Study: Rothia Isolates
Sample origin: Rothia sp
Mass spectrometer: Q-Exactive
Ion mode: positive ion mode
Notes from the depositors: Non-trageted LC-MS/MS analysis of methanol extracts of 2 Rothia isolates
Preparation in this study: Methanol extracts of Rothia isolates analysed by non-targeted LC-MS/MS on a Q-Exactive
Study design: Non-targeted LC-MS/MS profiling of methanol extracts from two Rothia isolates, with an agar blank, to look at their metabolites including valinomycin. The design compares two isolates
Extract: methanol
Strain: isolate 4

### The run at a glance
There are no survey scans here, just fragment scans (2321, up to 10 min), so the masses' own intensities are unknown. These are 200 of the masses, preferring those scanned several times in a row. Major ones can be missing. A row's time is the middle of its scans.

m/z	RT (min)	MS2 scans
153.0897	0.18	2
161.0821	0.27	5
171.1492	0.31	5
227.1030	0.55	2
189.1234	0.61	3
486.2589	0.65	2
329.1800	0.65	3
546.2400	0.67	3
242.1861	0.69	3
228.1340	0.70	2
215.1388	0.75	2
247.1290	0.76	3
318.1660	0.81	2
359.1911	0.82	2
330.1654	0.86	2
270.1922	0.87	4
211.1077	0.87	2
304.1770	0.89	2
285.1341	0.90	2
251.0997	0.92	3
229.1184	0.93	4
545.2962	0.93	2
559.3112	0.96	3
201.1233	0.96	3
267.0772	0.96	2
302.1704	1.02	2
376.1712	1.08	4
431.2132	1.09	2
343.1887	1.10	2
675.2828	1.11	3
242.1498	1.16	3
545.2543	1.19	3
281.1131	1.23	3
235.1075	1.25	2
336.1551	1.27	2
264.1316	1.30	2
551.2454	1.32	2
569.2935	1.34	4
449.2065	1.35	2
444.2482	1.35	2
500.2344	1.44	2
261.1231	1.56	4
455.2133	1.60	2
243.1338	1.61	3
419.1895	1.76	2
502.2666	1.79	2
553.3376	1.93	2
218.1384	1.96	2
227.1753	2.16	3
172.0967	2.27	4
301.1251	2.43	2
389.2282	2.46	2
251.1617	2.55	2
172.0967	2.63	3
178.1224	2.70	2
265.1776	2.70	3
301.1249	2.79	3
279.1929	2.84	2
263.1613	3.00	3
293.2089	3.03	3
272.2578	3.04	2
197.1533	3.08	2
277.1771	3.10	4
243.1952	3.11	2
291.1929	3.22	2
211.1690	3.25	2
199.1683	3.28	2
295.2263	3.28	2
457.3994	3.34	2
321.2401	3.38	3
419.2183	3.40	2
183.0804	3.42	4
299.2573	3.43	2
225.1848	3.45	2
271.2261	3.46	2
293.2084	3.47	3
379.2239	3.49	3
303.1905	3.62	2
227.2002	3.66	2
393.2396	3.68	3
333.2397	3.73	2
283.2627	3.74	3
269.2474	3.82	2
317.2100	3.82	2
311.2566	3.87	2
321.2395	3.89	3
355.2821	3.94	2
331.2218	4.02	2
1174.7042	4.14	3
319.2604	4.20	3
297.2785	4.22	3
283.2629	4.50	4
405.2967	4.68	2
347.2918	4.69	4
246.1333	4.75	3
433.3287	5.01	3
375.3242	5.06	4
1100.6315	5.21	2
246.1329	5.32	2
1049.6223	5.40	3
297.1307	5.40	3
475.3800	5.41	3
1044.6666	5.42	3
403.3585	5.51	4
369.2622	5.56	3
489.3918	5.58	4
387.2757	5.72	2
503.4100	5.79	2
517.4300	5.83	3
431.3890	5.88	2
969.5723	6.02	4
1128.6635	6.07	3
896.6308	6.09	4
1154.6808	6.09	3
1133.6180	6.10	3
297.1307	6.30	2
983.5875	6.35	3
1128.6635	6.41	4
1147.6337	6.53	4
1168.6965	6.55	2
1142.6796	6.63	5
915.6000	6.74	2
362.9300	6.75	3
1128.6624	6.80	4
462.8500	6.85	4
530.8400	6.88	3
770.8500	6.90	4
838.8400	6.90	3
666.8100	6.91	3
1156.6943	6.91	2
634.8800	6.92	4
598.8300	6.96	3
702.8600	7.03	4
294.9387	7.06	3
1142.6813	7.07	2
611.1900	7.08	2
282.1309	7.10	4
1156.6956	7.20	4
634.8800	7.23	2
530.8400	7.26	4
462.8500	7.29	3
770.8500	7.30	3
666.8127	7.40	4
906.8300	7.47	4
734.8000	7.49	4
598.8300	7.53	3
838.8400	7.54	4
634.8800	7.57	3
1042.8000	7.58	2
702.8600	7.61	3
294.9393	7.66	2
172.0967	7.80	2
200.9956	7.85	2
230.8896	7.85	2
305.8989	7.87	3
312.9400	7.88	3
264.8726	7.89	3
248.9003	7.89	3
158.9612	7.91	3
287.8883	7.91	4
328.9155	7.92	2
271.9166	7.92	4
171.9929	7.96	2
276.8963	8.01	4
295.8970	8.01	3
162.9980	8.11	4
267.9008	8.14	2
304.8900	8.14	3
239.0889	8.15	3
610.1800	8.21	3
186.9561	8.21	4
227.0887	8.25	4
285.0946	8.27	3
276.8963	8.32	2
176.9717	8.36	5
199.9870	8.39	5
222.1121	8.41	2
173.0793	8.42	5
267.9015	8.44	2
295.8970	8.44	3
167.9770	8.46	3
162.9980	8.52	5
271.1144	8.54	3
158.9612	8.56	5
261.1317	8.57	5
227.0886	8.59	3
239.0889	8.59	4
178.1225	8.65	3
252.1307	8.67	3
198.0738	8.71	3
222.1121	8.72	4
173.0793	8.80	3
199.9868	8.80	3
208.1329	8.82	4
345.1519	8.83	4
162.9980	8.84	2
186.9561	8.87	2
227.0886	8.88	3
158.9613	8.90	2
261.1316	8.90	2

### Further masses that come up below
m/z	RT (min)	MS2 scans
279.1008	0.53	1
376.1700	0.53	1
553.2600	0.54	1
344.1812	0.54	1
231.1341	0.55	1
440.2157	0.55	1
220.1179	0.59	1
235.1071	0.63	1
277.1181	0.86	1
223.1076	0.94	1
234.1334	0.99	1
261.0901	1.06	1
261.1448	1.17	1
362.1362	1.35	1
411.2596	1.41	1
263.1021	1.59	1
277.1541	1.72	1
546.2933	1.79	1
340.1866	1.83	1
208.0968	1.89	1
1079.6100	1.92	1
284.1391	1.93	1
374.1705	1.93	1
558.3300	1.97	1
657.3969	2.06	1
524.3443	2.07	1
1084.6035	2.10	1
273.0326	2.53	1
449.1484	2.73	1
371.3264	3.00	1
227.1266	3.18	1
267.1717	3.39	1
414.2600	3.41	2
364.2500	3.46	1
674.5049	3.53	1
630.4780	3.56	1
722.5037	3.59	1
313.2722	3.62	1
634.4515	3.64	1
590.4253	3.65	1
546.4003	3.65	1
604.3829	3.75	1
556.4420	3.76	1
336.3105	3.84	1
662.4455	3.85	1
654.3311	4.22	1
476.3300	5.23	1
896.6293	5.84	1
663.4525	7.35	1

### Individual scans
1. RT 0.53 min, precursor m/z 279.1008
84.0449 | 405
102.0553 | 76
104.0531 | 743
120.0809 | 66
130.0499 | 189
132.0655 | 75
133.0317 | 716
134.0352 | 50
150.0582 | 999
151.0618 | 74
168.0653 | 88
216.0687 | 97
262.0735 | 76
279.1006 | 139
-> [M+H]+ of gamma-Glutamylmethionine (C10H18N2O5S); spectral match. CSCCC(N=C(O)CCC(N)C(=O)O)C(=O)O.
Peak assignments: 279.1006 = precursor; 262.0735 = C10H16NO5S+ (loss of NH3); 216.0687 = C9H14NO3S+ (loss of CH5NO2); 168.0653 = C8H10NO3+; 150.0582 = C5H12NO2S+; 133.0317 = C5H9O2S+ from *C(CCSC)C(=O)O; 130.0499 = C5H8NO3+; 104.0531 = C4H10NS+; 102.0553 = C4H8NO2+ from *CCC(N)C(=O)O; 84.0449 = C4H6NO+

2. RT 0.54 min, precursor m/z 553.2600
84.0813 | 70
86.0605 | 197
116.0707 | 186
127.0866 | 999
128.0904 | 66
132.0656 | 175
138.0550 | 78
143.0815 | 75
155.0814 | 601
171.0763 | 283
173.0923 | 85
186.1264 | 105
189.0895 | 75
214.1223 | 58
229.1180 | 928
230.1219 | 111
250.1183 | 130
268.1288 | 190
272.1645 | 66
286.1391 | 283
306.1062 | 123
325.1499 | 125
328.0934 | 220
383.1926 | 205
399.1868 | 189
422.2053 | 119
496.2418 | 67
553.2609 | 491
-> Tentatively NCC(=O)N1CCCC1C(=O)N1CC(O)CC1C(=O)NCC(=O)N1CCCC1C(=O)N1CC(O)CC1C(=O)O or a related isomer (C24H36N6O9, [M+H]+).
Peak assignments: 553.2609 = precursor; 399.1868 = C17H27N4O7+; 383.1926 = C17H27N4O6+; 328.0934 = C18H16O6+•; 286.1391 = C12H20N3O5+; 272.1645 = C17H22NO2+; 268.1288 = C12H18N3O4+; 250.1183 = C12H16N3O3+; 229.1180 = C10H17N2O4+; 214.1223 = C14H16NO+; 173.0923 = C7H13N2O3+; 171.0763 = C7H11N2O3+; 155.0814 = C7H11N2O2+; 143.0815 = C6H11N2O2+; 138.0550 = C7H8NO2+; 132.0656 = C5H10NO3+; 127.0866 = C6H11N2O+; 116.0707 = C5H10NO2+; 86.0605 = C4H8NO+; 84.0813 = C5H10N+

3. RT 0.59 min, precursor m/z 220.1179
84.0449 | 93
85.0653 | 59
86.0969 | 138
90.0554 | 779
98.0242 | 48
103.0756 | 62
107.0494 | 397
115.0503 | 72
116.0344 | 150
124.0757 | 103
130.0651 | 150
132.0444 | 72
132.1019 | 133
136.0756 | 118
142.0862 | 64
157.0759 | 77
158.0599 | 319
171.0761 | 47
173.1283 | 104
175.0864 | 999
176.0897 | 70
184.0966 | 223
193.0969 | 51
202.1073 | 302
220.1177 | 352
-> C9H17NO5, seen as [M+H]+; assigned to pantothenic acid, CC(C)(CO)C(O)C(=O)NCCC(=O)O.
Chance of each structure for C9H17NO5 [M+H]+: pantothenic acid, CC(C)(CO)C(O)C(=O)NCCC(=O)O 91%; other 9%
Peak assignments: 220.1177 = precursor; 202.1073 = C9H16NO4+ (loss of H2O); 184.0966 = C9H14NO3+ (loss of 2 H2O); 142.0862 = C7H12NO2+ (loss of C2H6O3); 136.0756 = C8H10NO+; 132.1019 = C6H14NO2+ (loss of C3H4O3); 132.0444 = C8H6NO+; 130.0651 = C9H8N+; 124.0757 = C7H10NO+; 116.0344 = C4H6NO3+ from *C(=O)NCCC(=O)O; 107.0494 = C7H7O+; 103.0756 = C5H11O2+ from *C(O)C(C)(C)CO; 98.0242 = C4H4NO2+; 90.0554 = C3H8NO2+; 86.0969 = C5H12N+; 85.0653 = C5H9O+; 84.0449 = C4H6NO+

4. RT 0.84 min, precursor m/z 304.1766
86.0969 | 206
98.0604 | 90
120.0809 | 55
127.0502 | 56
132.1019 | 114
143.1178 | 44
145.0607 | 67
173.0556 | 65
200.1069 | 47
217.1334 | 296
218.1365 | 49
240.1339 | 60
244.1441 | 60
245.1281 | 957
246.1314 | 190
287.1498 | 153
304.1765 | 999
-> [M+H]+ of C15H21N5O2; probably N=C(N)NCCCC1NC(=O)C(Cc2ccccc2)NC1=O or a near isomer. Class: Carboxylic acids and derivatives.
Peak assignments: 304.1765 = precursor; 287.1498 = C15H19N4O2+ (loss of NH3); 245.1281 = C14H17N2O2+ (loss of CH5N3); 244.1441 = C14H18N3O+ (loss of CH4N2O); 217.1334 = C13H17N2O+ (loss of C2H5N3O); 200.1069 = C13H14NO+; 143.1178 = C7H15N2O+; 132.1019 = C6H14NO2+; 127.0502 = C5H7N2O2+; 120.0809 = C8H10N+; 98.0604 = C5H8NO+; 86.0969 = C5H12N+

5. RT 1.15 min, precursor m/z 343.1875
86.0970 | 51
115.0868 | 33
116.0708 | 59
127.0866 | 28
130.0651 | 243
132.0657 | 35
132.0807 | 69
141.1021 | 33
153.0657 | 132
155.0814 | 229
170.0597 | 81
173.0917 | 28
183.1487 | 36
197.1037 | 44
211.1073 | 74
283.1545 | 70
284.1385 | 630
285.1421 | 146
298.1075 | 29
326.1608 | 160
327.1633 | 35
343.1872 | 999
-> Tentatively NC(N)=NCCCC1NC(=O)C(Cc2c[nH]c3ccccc23)NC1=O or a related isomer (C17H22N6O2, [M+H]+).
Peak assignments: 343.1872 = precursor; 326.1608 = C17H20N5O2+ (loss of NH3); 284.1385 = C16H18N3O2+ (loss of CH5N3); 283.1545 = C16H19N4O+ (loss of CH4N2O); 211.1073 = C8H13N5O2+•; 197.1037 = C8H13N4O2+; 183.1487 = C10H19N2O+; 170.0597 = C11H8NO+; 155.0814 = C7H11N2O2+; 153.0657 = C7H9N2O2+; 141.1021 = C7H13N2O+; 132.0807 = C9H10N+; 130.0651 = C9H8N+; 127.0866 = C6H11N2O+; 116.0708 = C5H10NO2+; 115.0868 = C5H11N2O+; 86.0970 = C5H12N+

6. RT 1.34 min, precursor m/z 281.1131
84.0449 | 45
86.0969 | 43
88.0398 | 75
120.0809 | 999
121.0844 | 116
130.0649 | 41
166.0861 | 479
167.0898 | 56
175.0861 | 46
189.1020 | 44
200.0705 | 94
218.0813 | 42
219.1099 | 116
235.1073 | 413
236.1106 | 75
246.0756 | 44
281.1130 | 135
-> Formula C13H16N2O5, ion [M+H]+. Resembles Asp-Phe (c1ccccc1CC(NC(=O)C(N)CC(=O)O)C(=O)O) but not peak for peak; possibly an isomer.
Peak assignments: 281.1130 = precursor; 246.0756 = C13H12NO4+ (loss of H2O + NH3); 235.1073 = C12H15N2O3+ (loss of CH2O2); 218.0813 = C12H12NO3+ (loss of CH5NO2); 200.0705 = C12H10NO2+; 189.1020 = C11H13N2O+ (loss of C2H4O4); 175.0861 = C10H11N2O+; 166.0861 = C9H12NO2+; 130.0649 = C9H8N+; 120.0809 = C8H10N+; 88.0398 = C3H6NO2+

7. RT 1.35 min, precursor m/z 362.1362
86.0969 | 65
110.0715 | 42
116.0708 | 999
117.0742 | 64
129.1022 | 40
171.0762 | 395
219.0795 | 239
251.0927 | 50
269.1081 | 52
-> Tentatively Asp-Met-Pro, CSCCC(NC(=O)C(N)CC(=O)O)C(=O)N1CCCC1C(=O)O or a related isomer (C14H23N3O6S, [M+H]+).
Chance of each structure for C14H23N3O6S [M+H]+: Asp-Met-Pro, CSCCC(NC(=O)C(N)CC(=O)O)C(=O)N1CCCC1C(=O)O 41%; Met-Asp-Pro, CSCCC(N)C(=O)NC(CC(=O)O)C(=O)N1CCCC1C(=O)O 4%; other 55%
Peak assignments: 219.0795 = C8H15N2O3S+; 171.0762 = C7H11N2O3+; 129.1022 = C6H13N2O+; 116.0708 = C5H10NO2+; 110.0715 = C5H8N3+; 86.0969 = C5H12N+

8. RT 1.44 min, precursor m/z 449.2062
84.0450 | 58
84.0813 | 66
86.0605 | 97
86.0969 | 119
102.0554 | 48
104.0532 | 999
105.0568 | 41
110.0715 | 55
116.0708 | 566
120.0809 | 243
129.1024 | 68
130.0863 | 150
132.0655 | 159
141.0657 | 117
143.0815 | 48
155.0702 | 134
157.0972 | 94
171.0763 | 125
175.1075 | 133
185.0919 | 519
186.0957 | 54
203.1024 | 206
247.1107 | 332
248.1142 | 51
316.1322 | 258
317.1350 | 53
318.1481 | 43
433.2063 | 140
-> Tentatively CSCCC(NC(=O)C(NC(=O)C(N)C(C)O)C(C)O)C(=O)N1CCCC1C(=O)O or a related isomer (C18H32N4O7S, [M+H]+).
Chance of each structure for C18H32N4O7S [M+H]+: CSCCC(NC(=O)C(NC(=O)C(N)C(C)O)C(C)O)C(=O)N1CCCC1C(=O)O 23%; CSCCC(N)C(=O)NC(C(=O)NC(C(=O)N1CCCC1C(=O)O)C(C)O)C(C)O (in silico) 3%; other 74%
Peak assignments: 318.1481 = C13H24N3O4S+; 316.1322 = C13H22N3O4S+; 247.1107 = C10H19N2O3S+; 203.1024 = C8H15N2O4+; 185.0919 = C8H13N2O3+; 175.1075 = C7H15N2O3+; 171.0763 = C7H11N2O3+; 157.0972 = C7H13N2O2+; 155.0702 = C8H11O3+; 143.0815 = C6H11N2O2+; 141.0657 = C6H9N2O2+; 132.0655 = C5H10NO3+; 130.0863 = C6H12NO2+; 129.1024 = C6H13N2O+; 120.0809 = C8H10N+; 116.0708 = C5H10NO2+; 110.0715 = C5H8N3+; 104.0532 = C4H10NS+; 102.0554 = C4H8NO2+; 86.0969 = C5H12N+; 86.0605 = C4H8NO+; 84.0813 = C5H10N+; 84.0450 = C4H6NO+

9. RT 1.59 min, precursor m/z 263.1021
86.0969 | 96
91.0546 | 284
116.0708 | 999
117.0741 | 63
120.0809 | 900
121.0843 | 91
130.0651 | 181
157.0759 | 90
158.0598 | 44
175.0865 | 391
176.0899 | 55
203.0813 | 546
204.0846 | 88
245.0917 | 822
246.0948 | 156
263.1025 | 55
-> Tentatively O=C(O)CC1NC(=O)C(Cc2ccccc2)NC1=O or a related isomer (C13H14N2O4, [M+H]+). Class: Carboxylic acids and derivatives.
Peak assignments: 263.1025 = precursor; 245.0917 = C13H13N2O3+ (loss of H2O); 203.0813 = C11H11N2O2+ (loss of C2H4O2); 175.0865 = C10H11N2O+ (loss of C3H4O3); 158.0598 = C10H8NO+; 157.0759 = C10H9N2+; 130.0651 = C9H8N+; 120.0809 = C8H10N+; 116.0708 = C5H10NO2+; 91.0546 = C7H7+

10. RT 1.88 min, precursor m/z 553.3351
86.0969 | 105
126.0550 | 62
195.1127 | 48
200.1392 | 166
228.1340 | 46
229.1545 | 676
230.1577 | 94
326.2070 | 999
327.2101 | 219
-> Tentatively CCC(C)C(NC(=O)C(N)CC(N)=O)C(=O)N1CCCC1C(=O)N1CCCC1C(=O)NC(CC(C)C)C(=O)O or a related isomer (C26H44N6O7, [M+H]+).
Peak assignments: 326.2070 = C16H28N3O4+; 229.1545 = C11H21N2O3+; 228.1340 = C10H18N3O3+; 200.1392 = C9H18N3O2+; 195.1127 = C10H15N2O2+; 126.0550 = C6H8NO2+; 86.0969 = C5H12N+

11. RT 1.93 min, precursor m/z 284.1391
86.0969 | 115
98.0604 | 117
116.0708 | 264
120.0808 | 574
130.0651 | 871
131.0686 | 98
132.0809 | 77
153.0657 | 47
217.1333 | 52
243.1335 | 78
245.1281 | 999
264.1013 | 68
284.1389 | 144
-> [M+H]+ of C16H17N3O2; probably cyclo(L-Trp-L-Pro), O=C1NC(Cc2c[nH]c3ccccc23)C(=O)N2CCCC12 or a near isomer.
Peak assignments: 284.1389 = precursor; 245.1281 = C14H17N2O2+ (loss of C2HN); 217.1333 = C13H17N2O+ (loss of C3HNO); 153.0657 = C7H9N2O2+; 132.0809 = C9H10N+; 130.0651 = C9H8N+; 120.0808 = C8H10N+; 116.0708 = C5H10NO2+; 98.0604 = C5H8NO+; 86.0969 = C5H12N+

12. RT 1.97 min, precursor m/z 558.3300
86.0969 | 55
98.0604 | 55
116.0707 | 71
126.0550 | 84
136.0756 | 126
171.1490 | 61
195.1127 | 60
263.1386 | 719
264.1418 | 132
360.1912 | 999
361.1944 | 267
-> [M+H]+ of C29H43N5O6; probably CC(C)C(N)C(=O)NC(C(=O)N1CCCC1C(=O)N1CCCC1C(=O)NC(Cc1ccccc1)C(=O)O)C(C)C or a near isomer. Class: Polypeptides.
Peak assignments: 360.1912 = C19H26N3O4+; 263.1386 = C14H19N2O3+; 195.1127 = C10H15N2O2+; 171.1490 = C9H19N2O+; 136.0756 = C8H10NO+; 126.0550 = C6H8NO2+; 116.0707 = C5H10NO2+; 98.0604 = C5H8NO+; 86.0969 = C5H12N+

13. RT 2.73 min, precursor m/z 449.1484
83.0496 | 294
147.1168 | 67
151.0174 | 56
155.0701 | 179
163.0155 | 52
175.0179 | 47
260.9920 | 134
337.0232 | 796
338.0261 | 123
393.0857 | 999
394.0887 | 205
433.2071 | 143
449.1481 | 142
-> Tentatively CC(C)(C)c1ccc(OP2(=O)OCC3(COP(=O)(O)OC3)CO2)c(C(C)(C)C)c1 (C19H30O8P2, [M+H]+).
Chance of each structure for C19H30O8P2 [M+H]+: CC(C)(C)c1ccc(OP2(=O)OCC3(COP(=O)(O)OC3)CO2)c(C(C)(C)C)c1 54%; other 46%
Peak assignments: 449.1481 = precursor; 393.0857 = C15H23O8P2+ (loss of C4H8); 337.0232 = C11H15O8P2+; 260.9920 = C5H11O8P2+; 163.0155 = C5H8O4P+; 155.0701 = C8H11O3+; 147.1168 = C11H15+; 83.0496 = C5H7O+

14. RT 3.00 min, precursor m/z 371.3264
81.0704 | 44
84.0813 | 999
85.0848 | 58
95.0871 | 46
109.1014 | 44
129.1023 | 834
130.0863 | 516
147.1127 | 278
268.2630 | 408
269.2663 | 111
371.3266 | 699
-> Level 2: C21H42N2O3 | [M+H]+ | CCCCCCCCCCCCCCC(=O)NC(CCCCN)C(=O)O Chain, branch and double-bond positions are not determined.
Peak assignments: 371.3266 = precursor; 268.2630 = C17H34NO+; 147.1127 = C6H15N2O2+; 130.0863 = C6H12NO2+; 129.1023 = C6H13N2O+; 109.1014 = C8H13+; 84.0813 = C5H10N+; 81.0704 = C6H9+

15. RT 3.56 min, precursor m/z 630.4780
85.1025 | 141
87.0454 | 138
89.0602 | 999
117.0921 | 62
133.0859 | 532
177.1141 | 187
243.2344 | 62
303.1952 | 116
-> Tentatively CCCCCCCCCCCOCCOCCOCCOCCOCCOCCOCCOCCOCCOCCO or a related isomer (C31H64O11, [M+NH4]+).
Peak assignments: 303.1952 = C19H27O3+; 177.1141 = C11H15NO+•; 133.0859 = C6H13O3+; 89.0602 = C4H9O2+

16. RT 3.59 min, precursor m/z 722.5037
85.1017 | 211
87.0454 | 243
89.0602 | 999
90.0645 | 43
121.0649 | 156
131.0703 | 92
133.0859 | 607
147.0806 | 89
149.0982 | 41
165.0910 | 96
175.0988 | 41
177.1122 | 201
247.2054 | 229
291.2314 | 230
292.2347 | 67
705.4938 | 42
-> Tentatively CCCCCCCCCc1ccc(OCCOCCOCCOCCOCCOCCOCCOCCOCCOCCOCCO)cc1 or a related isomer (C37H68O12, [M+NH4]+). Class: Phenol ethers.
Chance of each structure for C37H68O12 [M+NH4]+: CCCCCCCCCc1ccc(OCCOCCOCCOCCOCCOCCOCCOCCOCCOCCOCCO)cc1 37%; CCCCCCC(C)(C)c1ccc(OCCOCCOCCOCCOCCOCCOCCOCCOCCOCCOCCO)cc1 11%; CCC(C)CCC(CC)c1ccc(OCCOCCOCCOCCOCCOCCOCCOCCOCCOCCOCCO)cc1 6%; other 46%
Peak assignments: 291.2314 = C19H31O2+; 247.2054 = C17H27O+; 177.1122 = C8H17O4+; 165.0910 = C10H13O2+; 147.0806 = C10H11O+; 133.0859 = C6H13O3+; 131.0703 = C6H11O3+; 121.0649 = C8H9O+; 89.0602 = C4H9O2+; 85.1017 = C6H13+

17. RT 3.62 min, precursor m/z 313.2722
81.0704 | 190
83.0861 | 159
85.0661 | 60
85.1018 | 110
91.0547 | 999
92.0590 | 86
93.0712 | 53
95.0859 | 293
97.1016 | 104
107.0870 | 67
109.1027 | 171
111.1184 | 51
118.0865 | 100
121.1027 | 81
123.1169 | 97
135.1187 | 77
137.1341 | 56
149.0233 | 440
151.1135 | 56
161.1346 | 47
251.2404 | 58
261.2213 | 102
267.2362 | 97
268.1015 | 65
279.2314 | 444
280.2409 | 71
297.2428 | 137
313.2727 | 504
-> Tentatively the lipid MG 16:0 (C19H38O4, [M+H-H2O]+). This scan alone may not settle the call.
Peak assignments: 313.2727 = precursor; 297.2428 = C18H33O3+ (loss of CH4); 279.2314 = C18H31O2+; 261.2213 = C18H29O+; 123.1169 = C9H15+; 97.1016 = C7H13+; 95.0859 = C7H11+; 91.0547 = C7H7+; 85.1018 = C6H13+; 83.0861 = C6H11+; 81.0704 = C6H9+

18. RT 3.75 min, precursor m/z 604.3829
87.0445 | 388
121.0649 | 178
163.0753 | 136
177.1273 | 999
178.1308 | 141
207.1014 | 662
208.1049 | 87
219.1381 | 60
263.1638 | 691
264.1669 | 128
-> Cc1cc(CCC(=O)OCCOCCOCCOC(=O)CCc2cc(C)c(O)c(C(C)(C)C)c2)cc(C(C)(C)C)c1O or a close isomer (C34H50O8, [M+NH4]+).
Chance of each structure for C34H50O8 [M+NH4]+: Cc1cc(CCC(=O)OCCOCCOCCOC(=O)CCc2cc(C)c(O)c(C(C)(C)C)c2)cc(C(C)(C)C)c1O 43%; other 57%
Peak assignments: 263.1638 = C16H23O3+; 219.1381 = C14H19O2+; 207.1014 = C12H15O3+; 177.1273 = C12H17O+; 163.0753 = C10H11O2+; 121.0649 = C8H9O+; 87.0445 = C4H7O2+

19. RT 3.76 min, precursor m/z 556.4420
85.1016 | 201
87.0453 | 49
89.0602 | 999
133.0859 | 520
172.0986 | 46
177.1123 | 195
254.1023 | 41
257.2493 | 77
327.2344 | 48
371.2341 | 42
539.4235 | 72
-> Tentatively Octaethylene glycol monododecyl ether, CCCCCCCCCCCCOCCOCCOCCOCCOCCOCCOCCOCCO or a related isomer (C28H58O9, [M+NH4]+).
Peak assignments: 177.1123 = C8H17O4+; 133.0859 = C6H13O3+; 89.0602 = C4H9O2+; 85.1016 = C6H13+

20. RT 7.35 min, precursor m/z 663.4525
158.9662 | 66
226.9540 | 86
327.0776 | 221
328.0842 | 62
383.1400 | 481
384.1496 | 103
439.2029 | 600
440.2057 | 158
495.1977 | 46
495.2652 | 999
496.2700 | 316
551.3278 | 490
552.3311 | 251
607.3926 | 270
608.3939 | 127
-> Level 2: Tris(2,4-di-tert-butylphenyl)phosphate | C42H63O4P | [M+H]+ | CC(C)(C)c1ccc(OP(=O)(Oc2ccc(C(C)(C)C)cc2C(C)(C)C)Oc2ccc(C(C)(C)C)cc2C(C)(C)C)c(C(C)(C)C)c1.
Peak assignments: 607.3926 = C38H56O4P+ (loss of C4H8); 551.3278 = C34H48O4P+; 495.2652 = C30H40O4P+; 439.2029 = C26H32O4P+; 384.1496 = C22H25O4P+•; 383.1400 = C22H24O4P+; 327.0776 = C18H16O4P+

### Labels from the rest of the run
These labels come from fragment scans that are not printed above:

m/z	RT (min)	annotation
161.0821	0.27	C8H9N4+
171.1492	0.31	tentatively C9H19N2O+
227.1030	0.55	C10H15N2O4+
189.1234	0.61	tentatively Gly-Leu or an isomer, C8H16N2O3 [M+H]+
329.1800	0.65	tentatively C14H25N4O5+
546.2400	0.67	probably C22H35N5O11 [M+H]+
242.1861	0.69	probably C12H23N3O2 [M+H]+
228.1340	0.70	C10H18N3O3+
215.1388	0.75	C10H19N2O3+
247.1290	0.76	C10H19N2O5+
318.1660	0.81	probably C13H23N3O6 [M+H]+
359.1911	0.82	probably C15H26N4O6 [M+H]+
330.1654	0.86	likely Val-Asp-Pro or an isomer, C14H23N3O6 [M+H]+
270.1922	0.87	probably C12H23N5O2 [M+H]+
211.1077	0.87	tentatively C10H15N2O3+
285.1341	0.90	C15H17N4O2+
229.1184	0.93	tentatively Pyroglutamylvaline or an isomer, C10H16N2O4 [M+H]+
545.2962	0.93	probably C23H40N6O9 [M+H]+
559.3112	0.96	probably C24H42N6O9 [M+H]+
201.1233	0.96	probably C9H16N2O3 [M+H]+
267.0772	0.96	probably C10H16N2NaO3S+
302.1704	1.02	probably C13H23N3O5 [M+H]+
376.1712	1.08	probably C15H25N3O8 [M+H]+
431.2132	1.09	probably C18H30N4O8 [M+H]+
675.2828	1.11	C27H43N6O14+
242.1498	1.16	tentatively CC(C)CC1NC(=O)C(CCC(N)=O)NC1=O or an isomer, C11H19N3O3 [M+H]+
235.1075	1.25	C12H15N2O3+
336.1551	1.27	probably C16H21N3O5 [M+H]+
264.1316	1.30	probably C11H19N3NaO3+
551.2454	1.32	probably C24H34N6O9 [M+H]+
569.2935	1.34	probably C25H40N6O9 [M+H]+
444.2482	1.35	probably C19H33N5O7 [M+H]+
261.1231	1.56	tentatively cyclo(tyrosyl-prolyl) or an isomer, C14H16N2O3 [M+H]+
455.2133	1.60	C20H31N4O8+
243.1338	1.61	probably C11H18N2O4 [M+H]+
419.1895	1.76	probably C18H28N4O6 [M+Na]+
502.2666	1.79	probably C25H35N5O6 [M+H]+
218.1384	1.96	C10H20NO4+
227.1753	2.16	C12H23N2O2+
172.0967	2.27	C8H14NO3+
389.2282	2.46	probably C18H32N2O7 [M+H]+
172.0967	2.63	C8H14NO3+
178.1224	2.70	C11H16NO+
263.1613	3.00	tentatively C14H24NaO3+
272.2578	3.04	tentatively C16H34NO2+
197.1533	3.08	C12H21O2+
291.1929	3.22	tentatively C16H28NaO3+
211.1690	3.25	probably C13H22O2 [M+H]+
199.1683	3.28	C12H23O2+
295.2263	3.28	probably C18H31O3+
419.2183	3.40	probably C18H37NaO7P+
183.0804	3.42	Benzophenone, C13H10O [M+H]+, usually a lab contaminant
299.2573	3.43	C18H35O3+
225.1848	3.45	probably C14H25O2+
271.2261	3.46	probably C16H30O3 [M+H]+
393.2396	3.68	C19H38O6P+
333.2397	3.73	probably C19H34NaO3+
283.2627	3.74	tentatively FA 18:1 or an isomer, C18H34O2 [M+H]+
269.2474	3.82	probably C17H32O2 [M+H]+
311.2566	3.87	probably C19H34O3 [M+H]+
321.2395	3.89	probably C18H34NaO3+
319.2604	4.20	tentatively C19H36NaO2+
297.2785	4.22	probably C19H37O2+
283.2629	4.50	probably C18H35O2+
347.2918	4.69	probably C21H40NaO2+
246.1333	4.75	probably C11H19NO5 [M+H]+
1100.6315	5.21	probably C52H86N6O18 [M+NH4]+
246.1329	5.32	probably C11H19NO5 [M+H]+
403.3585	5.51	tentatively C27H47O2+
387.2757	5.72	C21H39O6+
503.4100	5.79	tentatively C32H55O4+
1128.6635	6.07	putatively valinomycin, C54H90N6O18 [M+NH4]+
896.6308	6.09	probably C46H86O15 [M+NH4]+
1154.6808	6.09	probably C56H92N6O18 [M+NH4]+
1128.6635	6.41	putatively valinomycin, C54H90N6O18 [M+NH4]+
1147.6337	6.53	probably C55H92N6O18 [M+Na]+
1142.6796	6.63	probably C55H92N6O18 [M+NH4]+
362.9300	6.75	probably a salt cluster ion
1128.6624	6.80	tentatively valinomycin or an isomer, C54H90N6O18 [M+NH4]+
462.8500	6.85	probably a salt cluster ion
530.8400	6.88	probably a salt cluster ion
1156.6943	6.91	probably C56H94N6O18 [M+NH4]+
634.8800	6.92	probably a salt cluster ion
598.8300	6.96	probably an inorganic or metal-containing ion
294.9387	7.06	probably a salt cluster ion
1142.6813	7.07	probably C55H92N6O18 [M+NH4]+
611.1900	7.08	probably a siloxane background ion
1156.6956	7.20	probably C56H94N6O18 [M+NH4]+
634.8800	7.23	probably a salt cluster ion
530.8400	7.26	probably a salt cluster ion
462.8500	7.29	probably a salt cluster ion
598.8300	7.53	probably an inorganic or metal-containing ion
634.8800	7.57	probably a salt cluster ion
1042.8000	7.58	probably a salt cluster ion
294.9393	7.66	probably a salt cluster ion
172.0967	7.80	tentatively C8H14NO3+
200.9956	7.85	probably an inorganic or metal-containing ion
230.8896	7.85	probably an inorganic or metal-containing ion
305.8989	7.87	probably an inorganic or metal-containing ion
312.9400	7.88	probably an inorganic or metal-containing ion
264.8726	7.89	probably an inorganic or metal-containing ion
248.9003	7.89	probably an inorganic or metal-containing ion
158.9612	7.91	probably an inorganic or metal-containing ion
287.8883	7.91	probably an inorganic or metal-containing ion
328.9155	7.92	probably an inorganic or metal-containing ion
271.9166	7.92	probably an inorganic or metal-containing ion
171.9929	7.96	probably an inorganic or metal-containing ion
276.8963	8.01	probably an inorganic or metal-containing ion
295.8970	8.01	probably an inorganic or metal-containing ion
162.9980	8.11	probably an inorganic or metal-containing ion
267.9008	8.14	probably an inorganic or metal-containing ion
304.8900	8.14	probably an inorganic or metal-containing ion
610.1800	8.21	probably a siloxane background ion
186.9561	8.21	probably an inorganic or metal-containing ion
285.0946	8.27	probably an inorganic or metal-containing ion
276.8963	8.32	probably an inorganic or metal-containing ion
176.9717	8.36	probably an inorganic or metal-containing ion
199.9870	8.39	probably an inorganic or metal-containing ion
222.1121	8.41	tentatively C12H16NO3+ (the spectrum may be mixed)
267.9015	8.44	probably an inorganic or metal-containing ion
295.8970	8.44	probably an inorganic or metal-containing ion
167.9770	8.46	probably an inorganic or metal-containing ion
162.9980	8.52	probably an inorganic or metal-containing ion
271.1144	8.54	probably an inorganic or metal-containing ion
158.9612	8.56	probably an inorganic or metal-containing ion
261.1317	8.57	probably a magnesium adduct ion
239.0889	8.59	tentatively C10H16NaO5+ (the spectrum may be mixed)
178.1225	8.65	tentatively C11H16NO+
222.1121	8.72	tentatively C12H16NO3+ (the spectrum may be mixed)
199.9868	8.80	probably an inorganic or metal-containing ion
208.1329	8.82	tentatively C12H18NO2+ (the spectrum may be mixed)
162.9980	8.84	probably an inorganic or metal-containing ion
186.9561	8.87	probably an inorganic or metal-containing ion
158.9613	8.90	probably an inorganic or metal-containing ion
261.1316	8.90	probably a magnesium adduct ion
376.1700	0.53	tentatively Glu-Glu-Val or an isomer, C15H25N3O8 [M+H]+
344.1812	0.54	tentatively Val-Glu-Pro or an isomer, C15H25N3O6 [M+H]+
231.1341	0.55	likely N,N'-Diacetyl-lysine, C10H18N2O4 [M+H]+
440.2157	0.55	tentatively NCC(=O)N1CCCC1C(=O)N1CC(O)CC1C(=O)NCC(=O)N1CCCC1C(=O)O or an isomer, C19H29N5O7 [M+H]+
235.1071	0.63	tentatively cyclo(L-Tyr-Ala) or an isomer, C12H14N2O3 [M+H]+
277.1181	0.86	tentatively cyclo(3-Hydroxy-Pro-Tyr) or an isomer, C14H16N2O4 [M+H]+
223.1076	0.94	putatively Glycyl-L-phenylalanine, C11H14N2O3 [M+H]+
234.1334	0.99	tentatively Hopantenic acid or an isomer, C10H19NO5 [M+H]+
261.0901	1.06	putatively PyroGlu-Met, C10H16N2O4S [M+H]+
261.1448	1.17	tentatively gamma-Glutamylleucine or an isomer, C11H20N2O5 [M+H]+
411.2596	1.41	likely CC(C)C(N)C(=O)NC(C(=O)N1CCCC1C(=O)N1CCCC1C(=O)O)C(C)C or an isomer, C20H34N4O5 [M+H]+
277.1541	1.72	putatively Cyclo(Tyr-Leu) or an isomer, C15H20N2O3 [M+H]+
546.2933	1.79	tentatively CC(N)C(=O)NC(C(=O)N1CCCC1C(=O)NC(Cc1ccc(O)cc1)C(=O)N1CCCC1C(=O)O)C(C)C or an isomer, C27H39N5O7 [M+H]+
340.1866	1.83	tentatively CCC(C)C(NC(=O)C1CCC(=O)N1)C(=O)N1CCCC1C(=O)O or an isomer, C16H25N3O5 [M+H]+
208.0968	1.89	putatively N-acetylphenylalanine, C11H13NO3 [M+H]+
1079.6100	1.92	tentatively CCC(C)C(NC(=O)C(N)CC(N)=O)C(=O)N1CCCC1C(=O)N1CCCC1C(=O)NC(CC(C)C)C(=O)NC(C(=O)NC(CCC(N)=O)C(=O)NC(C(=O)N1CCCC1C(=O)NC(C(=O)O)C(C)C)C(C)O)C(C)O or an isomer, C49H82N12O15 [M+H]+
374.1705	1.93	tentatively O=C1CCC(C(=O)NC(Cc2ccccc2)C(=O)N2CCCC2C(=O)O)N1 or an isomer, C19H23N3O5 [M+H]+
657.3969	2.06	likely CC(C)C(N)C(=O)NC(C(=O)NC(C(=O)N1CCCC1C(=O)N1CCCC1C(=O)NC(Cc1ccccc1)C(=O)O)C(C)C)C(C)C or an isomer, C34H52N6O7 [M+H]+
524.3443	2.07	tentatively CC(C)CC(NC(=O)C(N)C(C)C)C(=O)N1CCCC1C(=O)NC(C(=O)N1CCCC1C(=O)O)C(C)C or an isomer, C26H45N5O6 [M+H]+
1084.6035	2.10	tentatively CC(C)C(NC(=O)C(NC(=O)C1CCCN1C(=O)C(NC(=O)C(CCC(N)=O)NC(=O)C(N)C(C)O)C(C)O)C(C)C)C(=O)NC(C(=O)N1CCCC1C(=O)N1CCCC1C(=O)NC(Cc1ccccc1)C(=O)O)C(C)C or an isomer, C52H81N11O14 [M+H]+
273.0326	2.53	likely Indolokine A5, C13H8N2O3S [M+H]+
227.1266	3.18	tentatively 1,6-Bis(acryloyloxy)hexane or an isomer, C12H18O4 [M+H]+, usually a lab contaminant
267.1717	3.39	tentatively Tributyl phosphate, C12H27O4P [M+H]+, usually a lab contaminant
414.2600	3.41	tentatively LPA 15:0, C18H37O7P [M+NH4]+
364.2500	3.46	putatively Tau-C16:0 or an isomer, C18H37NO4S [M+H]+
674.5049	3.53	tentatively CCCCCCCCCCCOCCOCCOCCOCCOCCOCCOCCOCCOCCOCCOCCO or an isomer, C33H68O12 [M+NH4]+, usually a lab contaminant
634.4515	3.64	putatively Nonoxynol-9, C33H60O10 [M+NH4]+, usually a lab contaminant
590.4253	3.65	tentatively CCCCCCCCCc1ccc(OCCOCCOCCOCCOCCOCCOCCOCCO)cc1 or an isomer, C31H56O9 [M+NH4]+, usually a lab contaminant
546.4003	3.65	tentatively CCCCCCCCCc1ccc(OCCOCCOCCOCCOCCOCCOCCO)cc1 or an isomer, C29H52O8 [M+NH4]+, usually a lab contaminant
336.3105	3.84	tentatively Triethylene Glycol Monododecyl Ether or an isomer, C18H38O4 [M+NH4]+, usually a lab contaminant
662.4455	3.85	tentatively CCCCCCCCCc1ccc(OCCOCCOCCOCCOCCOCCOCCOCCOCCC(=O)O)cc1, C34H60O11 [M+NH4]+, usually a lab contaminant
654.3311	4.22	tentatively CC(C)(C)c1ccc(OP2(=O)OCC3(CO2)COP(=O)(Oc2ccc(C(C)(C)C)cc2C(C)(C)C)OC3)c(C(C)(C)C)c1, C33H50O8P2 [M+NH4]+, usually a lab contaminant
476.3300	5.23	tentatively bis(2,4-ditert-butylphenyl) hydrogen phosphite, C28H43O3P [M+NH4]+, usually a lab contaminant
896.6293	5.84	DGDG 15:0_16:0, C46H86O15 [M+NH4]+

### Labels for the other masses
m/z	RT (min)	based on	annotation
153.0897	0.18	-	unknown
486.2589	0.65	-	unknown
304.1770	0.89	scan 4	likely N=C(N)NCCCC1NC(=O)C(Cc2ccccc2)NC1=O or an isomer, C15H21N5O2 [M+H]+
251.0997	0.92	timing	probably [M+Na]+ of the molecule that gives 229.1184 (tentatively Pyroglutamylvaline or an isomer)
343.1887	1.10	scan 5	tentatively NC(N)=NCCCC1NC(=O)C(Cc2c[nH]c3ccccc23)NC1=O or an isomer, C17H22N6O2 [M+H]+
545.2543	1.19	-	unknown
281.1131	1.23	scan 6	tentatively Asp-Phe or an isomer, C13H16N2O5 [M+H]+
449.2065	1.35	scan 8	tentatively CSCCC(NC(=O)C(NC(=O)C(N)C(C)O)C(C)O)C(=O)N1CCCC1C(=O)O or an isomer, C18H32N4O7S [M+H]+
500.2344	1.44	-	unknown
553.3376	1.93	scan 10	tentatively CCC(C)C(NC(=O)C(N)CC(N)=O)C(=O)N1CCCC1C(=O)N1CCCC1C(=O)NC(CC(C)C)C(=O)O or an isomer, C26H44N6O7 [M+H]+
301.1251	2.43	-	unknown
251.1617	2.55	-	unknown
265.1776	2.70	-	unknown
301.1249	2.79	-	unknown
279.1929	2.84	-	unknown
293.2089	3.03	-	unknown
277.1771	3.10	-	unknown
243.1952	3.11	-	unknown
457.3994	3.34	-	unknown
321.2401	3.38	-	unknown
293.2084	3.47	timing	probably [M+Na]+ of the molecule that gives 271.2261 (C16H30O3)
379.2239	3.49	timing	probably [M+H-H2O]+ of the molecule that gives 414.2600 (tentatively LPA 15:0)
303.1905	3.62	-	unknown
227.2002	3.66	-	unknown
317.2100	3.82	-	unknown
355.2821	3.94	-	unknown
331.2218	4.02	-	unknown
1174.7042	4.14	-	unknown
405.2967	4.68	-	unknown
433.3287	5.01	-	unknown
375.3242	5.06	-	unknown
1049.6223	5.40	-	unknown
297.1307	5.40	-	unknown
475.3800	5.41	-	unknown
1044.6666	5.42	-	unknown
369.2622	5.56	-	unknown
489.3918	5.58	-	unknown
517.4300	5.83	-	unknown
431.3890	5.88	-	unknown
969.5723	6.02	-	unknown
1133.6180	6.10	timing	probably [M+Na]+ of the molecule that gives 1128.6635 (putatively valinomycin)
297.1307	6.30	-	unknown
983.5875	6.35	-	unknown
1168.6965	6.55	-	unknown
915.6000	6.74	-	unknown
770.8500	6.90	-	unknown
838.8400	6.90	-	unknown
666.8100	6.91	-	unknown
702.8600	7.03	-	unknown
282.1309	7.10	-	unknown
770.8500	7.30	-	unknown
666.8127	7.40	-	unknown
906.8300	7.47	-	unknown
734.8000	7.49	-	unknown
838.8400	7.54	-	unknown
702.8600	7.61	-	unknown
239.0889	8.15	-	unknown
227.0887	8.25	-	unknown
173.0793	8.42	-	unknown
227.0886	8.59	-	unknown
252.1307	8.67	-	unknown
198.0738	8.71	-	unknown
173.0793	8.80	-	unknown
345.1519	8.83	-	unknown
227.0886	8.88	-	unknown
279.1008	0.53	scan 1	putatively gamma-Glutamylmethionine, C10H18N2O5S [M+H]+
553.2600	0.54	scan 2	tentatively NCC(=O)N1CCCC1C(=O)N1CC(O)CC1C(=O)NCC(=O)N1CCCC1C(=O)N1CC(O)CC1C(=O)O or an isomer, C24H36N6O9 [M+H]+
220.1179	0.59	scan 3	pantothenic acid, C9H17NO5 [M+H]+
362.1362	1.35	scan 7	tentatively Asp-Met-Pro or an isomer, C14H23N3O6S [M+H]+
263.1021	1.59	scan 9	tentatively O=C(O)CC1NC(=O)C(Cc2ccccc2)NC1=O or an isomer, C13H14N2O4 [M+H]+
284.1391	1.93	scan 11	likely cyclo(L-Trp-L-Pro) or an isomer, C16H17N3O2 [M+H]+
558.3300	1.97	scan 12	likely CC(C)C(N)C(=O)NC(C(=O)N1CCCC1C(=O)N1CCCC1C(=O)NC(Cc1ccccc1)C(=O)O)C(C)C or an isomer, C29H43N5O6 [M+H]+
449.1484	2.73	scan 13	tentatively CC(C)(C)c1ccc(OP2(=O)OCC3(COP(=O)(O)OC3)CO2)c(C(C)(C)C)c1, C19H30O8P2 [M+H]+, usually a lab contaminant
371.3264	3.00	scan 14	putatively CCCCCCCCCCCCCCC(=O)NC(CCCCN)C(=O)O or an isomer, C21H42N2O3 [M+H]+
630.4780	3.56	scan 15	tentatively CCCCCCCCCCCOCCOCCOCCOCCOCCOCCOCCOCCOCCOCCO or an isomer, C31H64O11 [M+NH4]+, usually a lab contaminant
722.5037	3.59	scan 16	tentatively CCCCCCCCCc1ccc(OCCOCCOCCOCCOCCOCCOCCOCCOCCOCCOCCO)cc1 or an isomer, C37H68O12 [M+NH4]+, usually a lab contaminant
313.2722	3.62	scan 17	tentatively MG 16:0, C19H38O4 [M+H-H2O]+
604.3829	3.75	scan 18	Cc1cc(CCC(=O)OCCOCCOCCOC(=O)CCc2cc(C)c(O)c(C(C)(C)C)c2)cc(C(C)(C)C)c1O or an isomer, C34H50O8 [M+NH4]+, usually a lab contaminant
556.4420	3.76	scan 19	tentatively Octaethylene glycol monododecyl ether or an isomer, C28H58O9 [M+NH4]+, usually a lab contaminant
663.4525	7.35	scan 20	putatively Tris(2,4-di-tert-butylphenyl)phosphate, C42H63O4P [M+H]+, usually a lab contaminant

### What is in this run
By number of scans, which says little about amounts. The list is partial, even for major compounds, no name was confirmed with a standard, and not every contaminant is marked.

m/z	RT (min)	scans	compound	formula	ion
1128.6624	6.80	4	tentatively valinomycin or an isomer	C54H90N6O18	[M+NH4]+
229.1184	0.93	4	tentatively Pyroglutamylvaline or an isomer	C10H16N2O4	[M+H]+
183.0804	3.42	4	Benzophenone, usually a lab contaminant	C13H10O	[M+H]+
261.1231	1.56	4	tentatively cyclo(tyrosyl-prolyl) or an isomer	C14H16N2O3	[M+H]+
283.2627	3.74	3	tentatively FA 18:1 or an isomer	C18H34O2	[M+H]+
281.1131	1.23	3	tentatively Asp-Phe or an isomer	C13H16N2O5	[M+H]+
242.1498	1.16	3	tentatively CC(C)CC1NC(=O)C(CCC(N)=O)NC1=O or an isomer	C11H19N3O3	[M+H]+
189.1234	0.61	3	tentatively Gly-Leu or an isomer	C8H16N2O3	[M+H]+
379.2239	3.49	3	tentatively LPA 15:0	C18H37O7P	probably [M+H-H2O]+
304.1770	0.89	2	likely N=C(N)NCCCC1NC(=O)C(Cc2ccccc2)NC1=O or an isomer	C15H21N5O2	[M+H]+
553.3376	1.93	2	tentatively CCC(C)C(NC(=O)C(N)CC(N)=O)C(=O)N1CCCC1C(=O)N1CCCC1C(=O)NC(CC(C)C)C(=O)O or an isomer	C26H44N6O7	[M+H]+
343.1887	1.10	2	tentatively NC(N)=NCCCC1NC(=O)C(Cc2c[nH]c3ccccc23)NC1=O or an isomer	C17H22N6O2	[M+H]+
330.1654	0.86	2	likely Val-Asp-Pro or an isomer	C14H23N3O6	[M+H]+
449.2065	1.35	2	tentatively CSCCC(NC(=O)C(NC(=O)C(N)C(C)O)C(C)O)C(=O)N1CCCC1C(=O)O or an isomer	C18H32N4O7S	[M+H]+
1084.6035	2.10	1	tentatively CC(C)C(NC(=O)C(NC(=O)C1CCCN1C(=O)C(NC(=O)C(CCC(N)=O)NC(=O)C(N)C(C)O)C(C)O)C(C)C)C(=O)NC(C(=O)N1CCCC1C(=O)N1CCCC1C(=O)NC(Cc1ccccc1)C(=O)O)C(C)C or an isomer	C52H81N11O14	[M+H]+
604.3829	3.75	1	Cc1cc(CCC(=O)OCCOCCOCCOC(=O)CCc2cc(C)c(O)c(C(C)(C)C)c2)cc(C(C)(C)C)c1O or an isomer, usually a lab contaminant	C34H50O8	[M+NH4]+
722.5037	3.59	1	tentatively CCCCCCCCCc1ccc(OCCOCCOCCOCCOCCOCCOCCOCCOCCOCCOCCO)cc1 or an isomer, usually a lab contaminant	C37H68O12	[M+NH4]+
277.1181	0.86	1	tentatively cyclo(3-Hydroxy-Pro-Tyr) or an isomer	C14H16N2O4	[M+H]+
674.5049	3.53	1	tentatively CCCCCCCCCCCOCCOCCOCCOCCOCCOCCOCCOCCOCCOCCOCCO or an isomer, usually a lab contaminant	C33H68O12	[M+NH4]+
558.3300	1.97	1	likely CC(C)C(N)C(=O)NC(C(=O)N1CCCC1C(=O)N1CCCC1C(=O)NC(Cc1ccccc1)C(=O)O)C(C)C or an isomer	C29H43N5O6	[M+H]+
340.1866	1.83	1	tentatively CCC(C)C(NC(=O)C1CCC(=O)N1)C(=O)N1CCCC1C(=O)O or an isomer	C16H25N3O5	[M+H]+
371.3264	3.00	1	putatively CCCCCCCCCCCCCCC(=O)NC(CCCCN)C(=O)O or an isomer	C21H42N2O3	[M+H]+
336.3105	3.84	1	tentatively Triethylene Glycol Monododecyl Ether or an isomer, usually a lab contaminant	C18H38O4	[M+NH4]+
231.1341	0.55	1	likely N,N'-Diacetyl-lysine	C10H18N2O4	[M+H]+
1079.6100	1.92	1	tentatively CCC(C)C(NC(=O)C(N)CC(N)=O)C(=O)N1CCCC1C(=O)N1CCCC1C(=O)NC(CC(C)C)C(=O)NC(C(=O)NC(CCC(N)=O)C(=O)NC(C(=O)N1CCCC1C(=O)NC(C(=O)O)C(C)C)C(C)O)C(C)O or an isomer	C49H82N12O15	[M+H]+
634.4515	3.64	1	putatively Nonoxynol-9, usually a lab contaminant	C33H60O10	[M+NH4]+
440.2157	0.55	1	tentatively NCC(=O)N1CCCC1C(=O)N1CC(O)CC1C(=O)NCC(=O)N1CCCC1C(=O)O or an isomer	C19H29N5O7	[M+H]+
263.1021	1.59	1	tentatively O=C(O)CC1NC(=O)C(Cc2ccccc2)NC1=O or an isomer	C13H14N2O4	[M+H]+
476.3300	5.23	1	tentatively bis(2,4-ditert-butylphenyl) hydrogen phosphite, usually a lab contaminant	C28H43O3P	[M+NH4]+
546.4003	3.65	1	tentatively CCCCCCCCCc1ccc(OCCOCCOCCOCCOCCOCCOCCO)cc1 or an isomer, usually a lab contaminant	C29H52O8	[M+NH4]+
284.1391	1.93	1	likely cyclo(L-Trp-L-Pro) or an isomer	C16H17N3O2	[M+H]+
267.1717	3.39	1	tentatively Tributyl phosphate, usually a lab contaminant	C12H27O4P	[M+H]+
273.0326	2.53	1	likely Indolokine A5	C13H8N2O3S	[M+H]+
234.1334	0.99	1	tentatively Hopantenic acid or an isomer	C10H19NO5	[M+H]+
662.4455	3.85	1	tentatively CCCCCCCCCc1ccc(OCCOCCOCCOCCOCCOCCOCCOCCOCCC(=O)O)cc1, usually a lab contaminant	C34H60O11	[M+NH4]+
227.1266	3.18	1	tentatively 1,6-Bis(acryloyloxy)hexane or an isomer, usually a lab contaminant	C12H18O4	[M+H]+
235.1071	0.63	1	tentatively cyclo(L-Tyr-Ala) or an isomer	C12H14N2O3	[M+H]+
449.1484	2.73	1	tentatively CC(C)(C)c1ccc(OP2(=O)OCC3(COP(=O)(O)OC3)CO2)c(C(C)(C)C)c1, usually a lab contaminant	C19H30O8P2	[M+H]+
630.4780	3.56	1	tentatively CCCCCCCCCCCOCCOCCOCCOCCOCCOCCOCCOCCOCCOCCO or an isomer, usually a lab contaminant	C31H64O11	[M+NH4]+
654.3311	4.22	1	tentatively CC(C)(C)c1ccc(OP2(=O)OCC3(CO2)COP(=O)(Oc2ccc(C(C)(C)C)cc2C(C)(C)C)OC3)c(C(C)(C)C)c1, usually a lab contaminant	C33H50O8P2	[M+NH4]+
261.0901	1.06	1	putatively PyroGlu-Met	C10H16N2O4S	[M+H]+
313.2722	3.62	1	tentatively MG 16:0	C19H38O4	[M+H-H2O]+
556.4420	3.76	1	tentatively Octaethylene glycol monododecyl ether or an isomer, usually a lab contaminant	C28H58O9	[M+NH4]+
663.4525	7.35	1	putatively Tris(2,4-di-tert-butylphenyl)phosphate, usually a lab contaminant	C42H63O4P	[M+H]+
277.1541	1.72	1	putatively Cyclo(Tyr-Leu) or an isomer	C15H20N2O3	[M+H]+
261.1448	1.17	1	tentatively gamma-Glutamylleucine or an isomer	C11H20N2O5	[M+H]+
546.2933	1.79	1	tentatively CC(N)C(=O)NC(C(=O)N1CCCC1C(=O)NC(Cc1ccc(O)cc1)C(=O)N1CCCC1C(=O)O)C(C)C or an isomer	C27H39N5O7	[M+H]+
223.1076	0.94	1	putatively Glycyl-L-phenylalanine	C11H14N2O3	[M+H]+
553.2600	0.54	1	tentatively NCC(=O)N1CCCC1C(=O)N1CC(O)CC1C(=O)NCC(=O)N1CCCC1C(=O)N1CC(O)CC1C(=O)O or an isomer	C24H36N6O9	[M+H]+
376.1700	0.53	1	tentatively Glu-Glu-Val or an isomer	C15H25N3O8	[M+H]+
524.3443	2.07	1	tentatively CC(C)CC(NC(=O)C(N)C(C)C)C(=O)N1CCCC1C(=O)NC(C(=O)N1CCCC1C(=O)O)C(C)C or an isomer	C26H45N5O6	[M+H]+
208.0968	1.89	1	putatively N-acetylphenylalanine	C11H13NO3	[M+H]+
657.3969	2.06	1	likely CC(C)C(N)C(=O)NC(C(=O)NC(C(=O)N1CCCC1C(=O)N1CCCC1C(=O)NC(Cc1ccccc1)C(=O)O)C(C)C)C(C)C or an isomer	C34H52N6O7	[M+H]+
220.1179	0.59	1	pantothenic acid	C9H17NO5	[M+H]+
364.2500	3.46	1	putatively Tau-C16:0 or an isomer	C18H37NO4S	[M+H]+
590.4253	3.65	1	tentatively CCCCCCCCCc1ccc(OCCOCCOCCOCCOCCOCCOCCOCCO)cc1 or an isomer, usually a lab contaminant	C31H56O9	[M+NH4]+
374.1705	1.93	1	tentatively O=C1CCC(C(=O)NC(Cc2ccccc2)C(=O)N2CCCC2C(=O)O)N1 or an isomer	C19H23N3O5	[M+H]+
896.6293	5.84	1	DGDG 15:0_16:0	C46H86O15	[M+NH4]+
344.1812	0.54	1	tentatively Val-Glu-Pro or an isomer	C15H25N3O6	[M+H]+
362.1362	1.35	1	tentatively Asp-Met-Pro or an isomer	C14H23N3O6S	[M+H]+
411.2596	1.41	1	likely CC(C)C(N)C(=O)NC(C(=O)N1CCCC1C(=O)N1CCCC1C(=O)O)C(C)C or an isomer	C20H34N4O5	[M+H]+
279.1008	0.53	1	putatively gamma-Glutamylmethionine	C10H18N2O5S	[M+H]+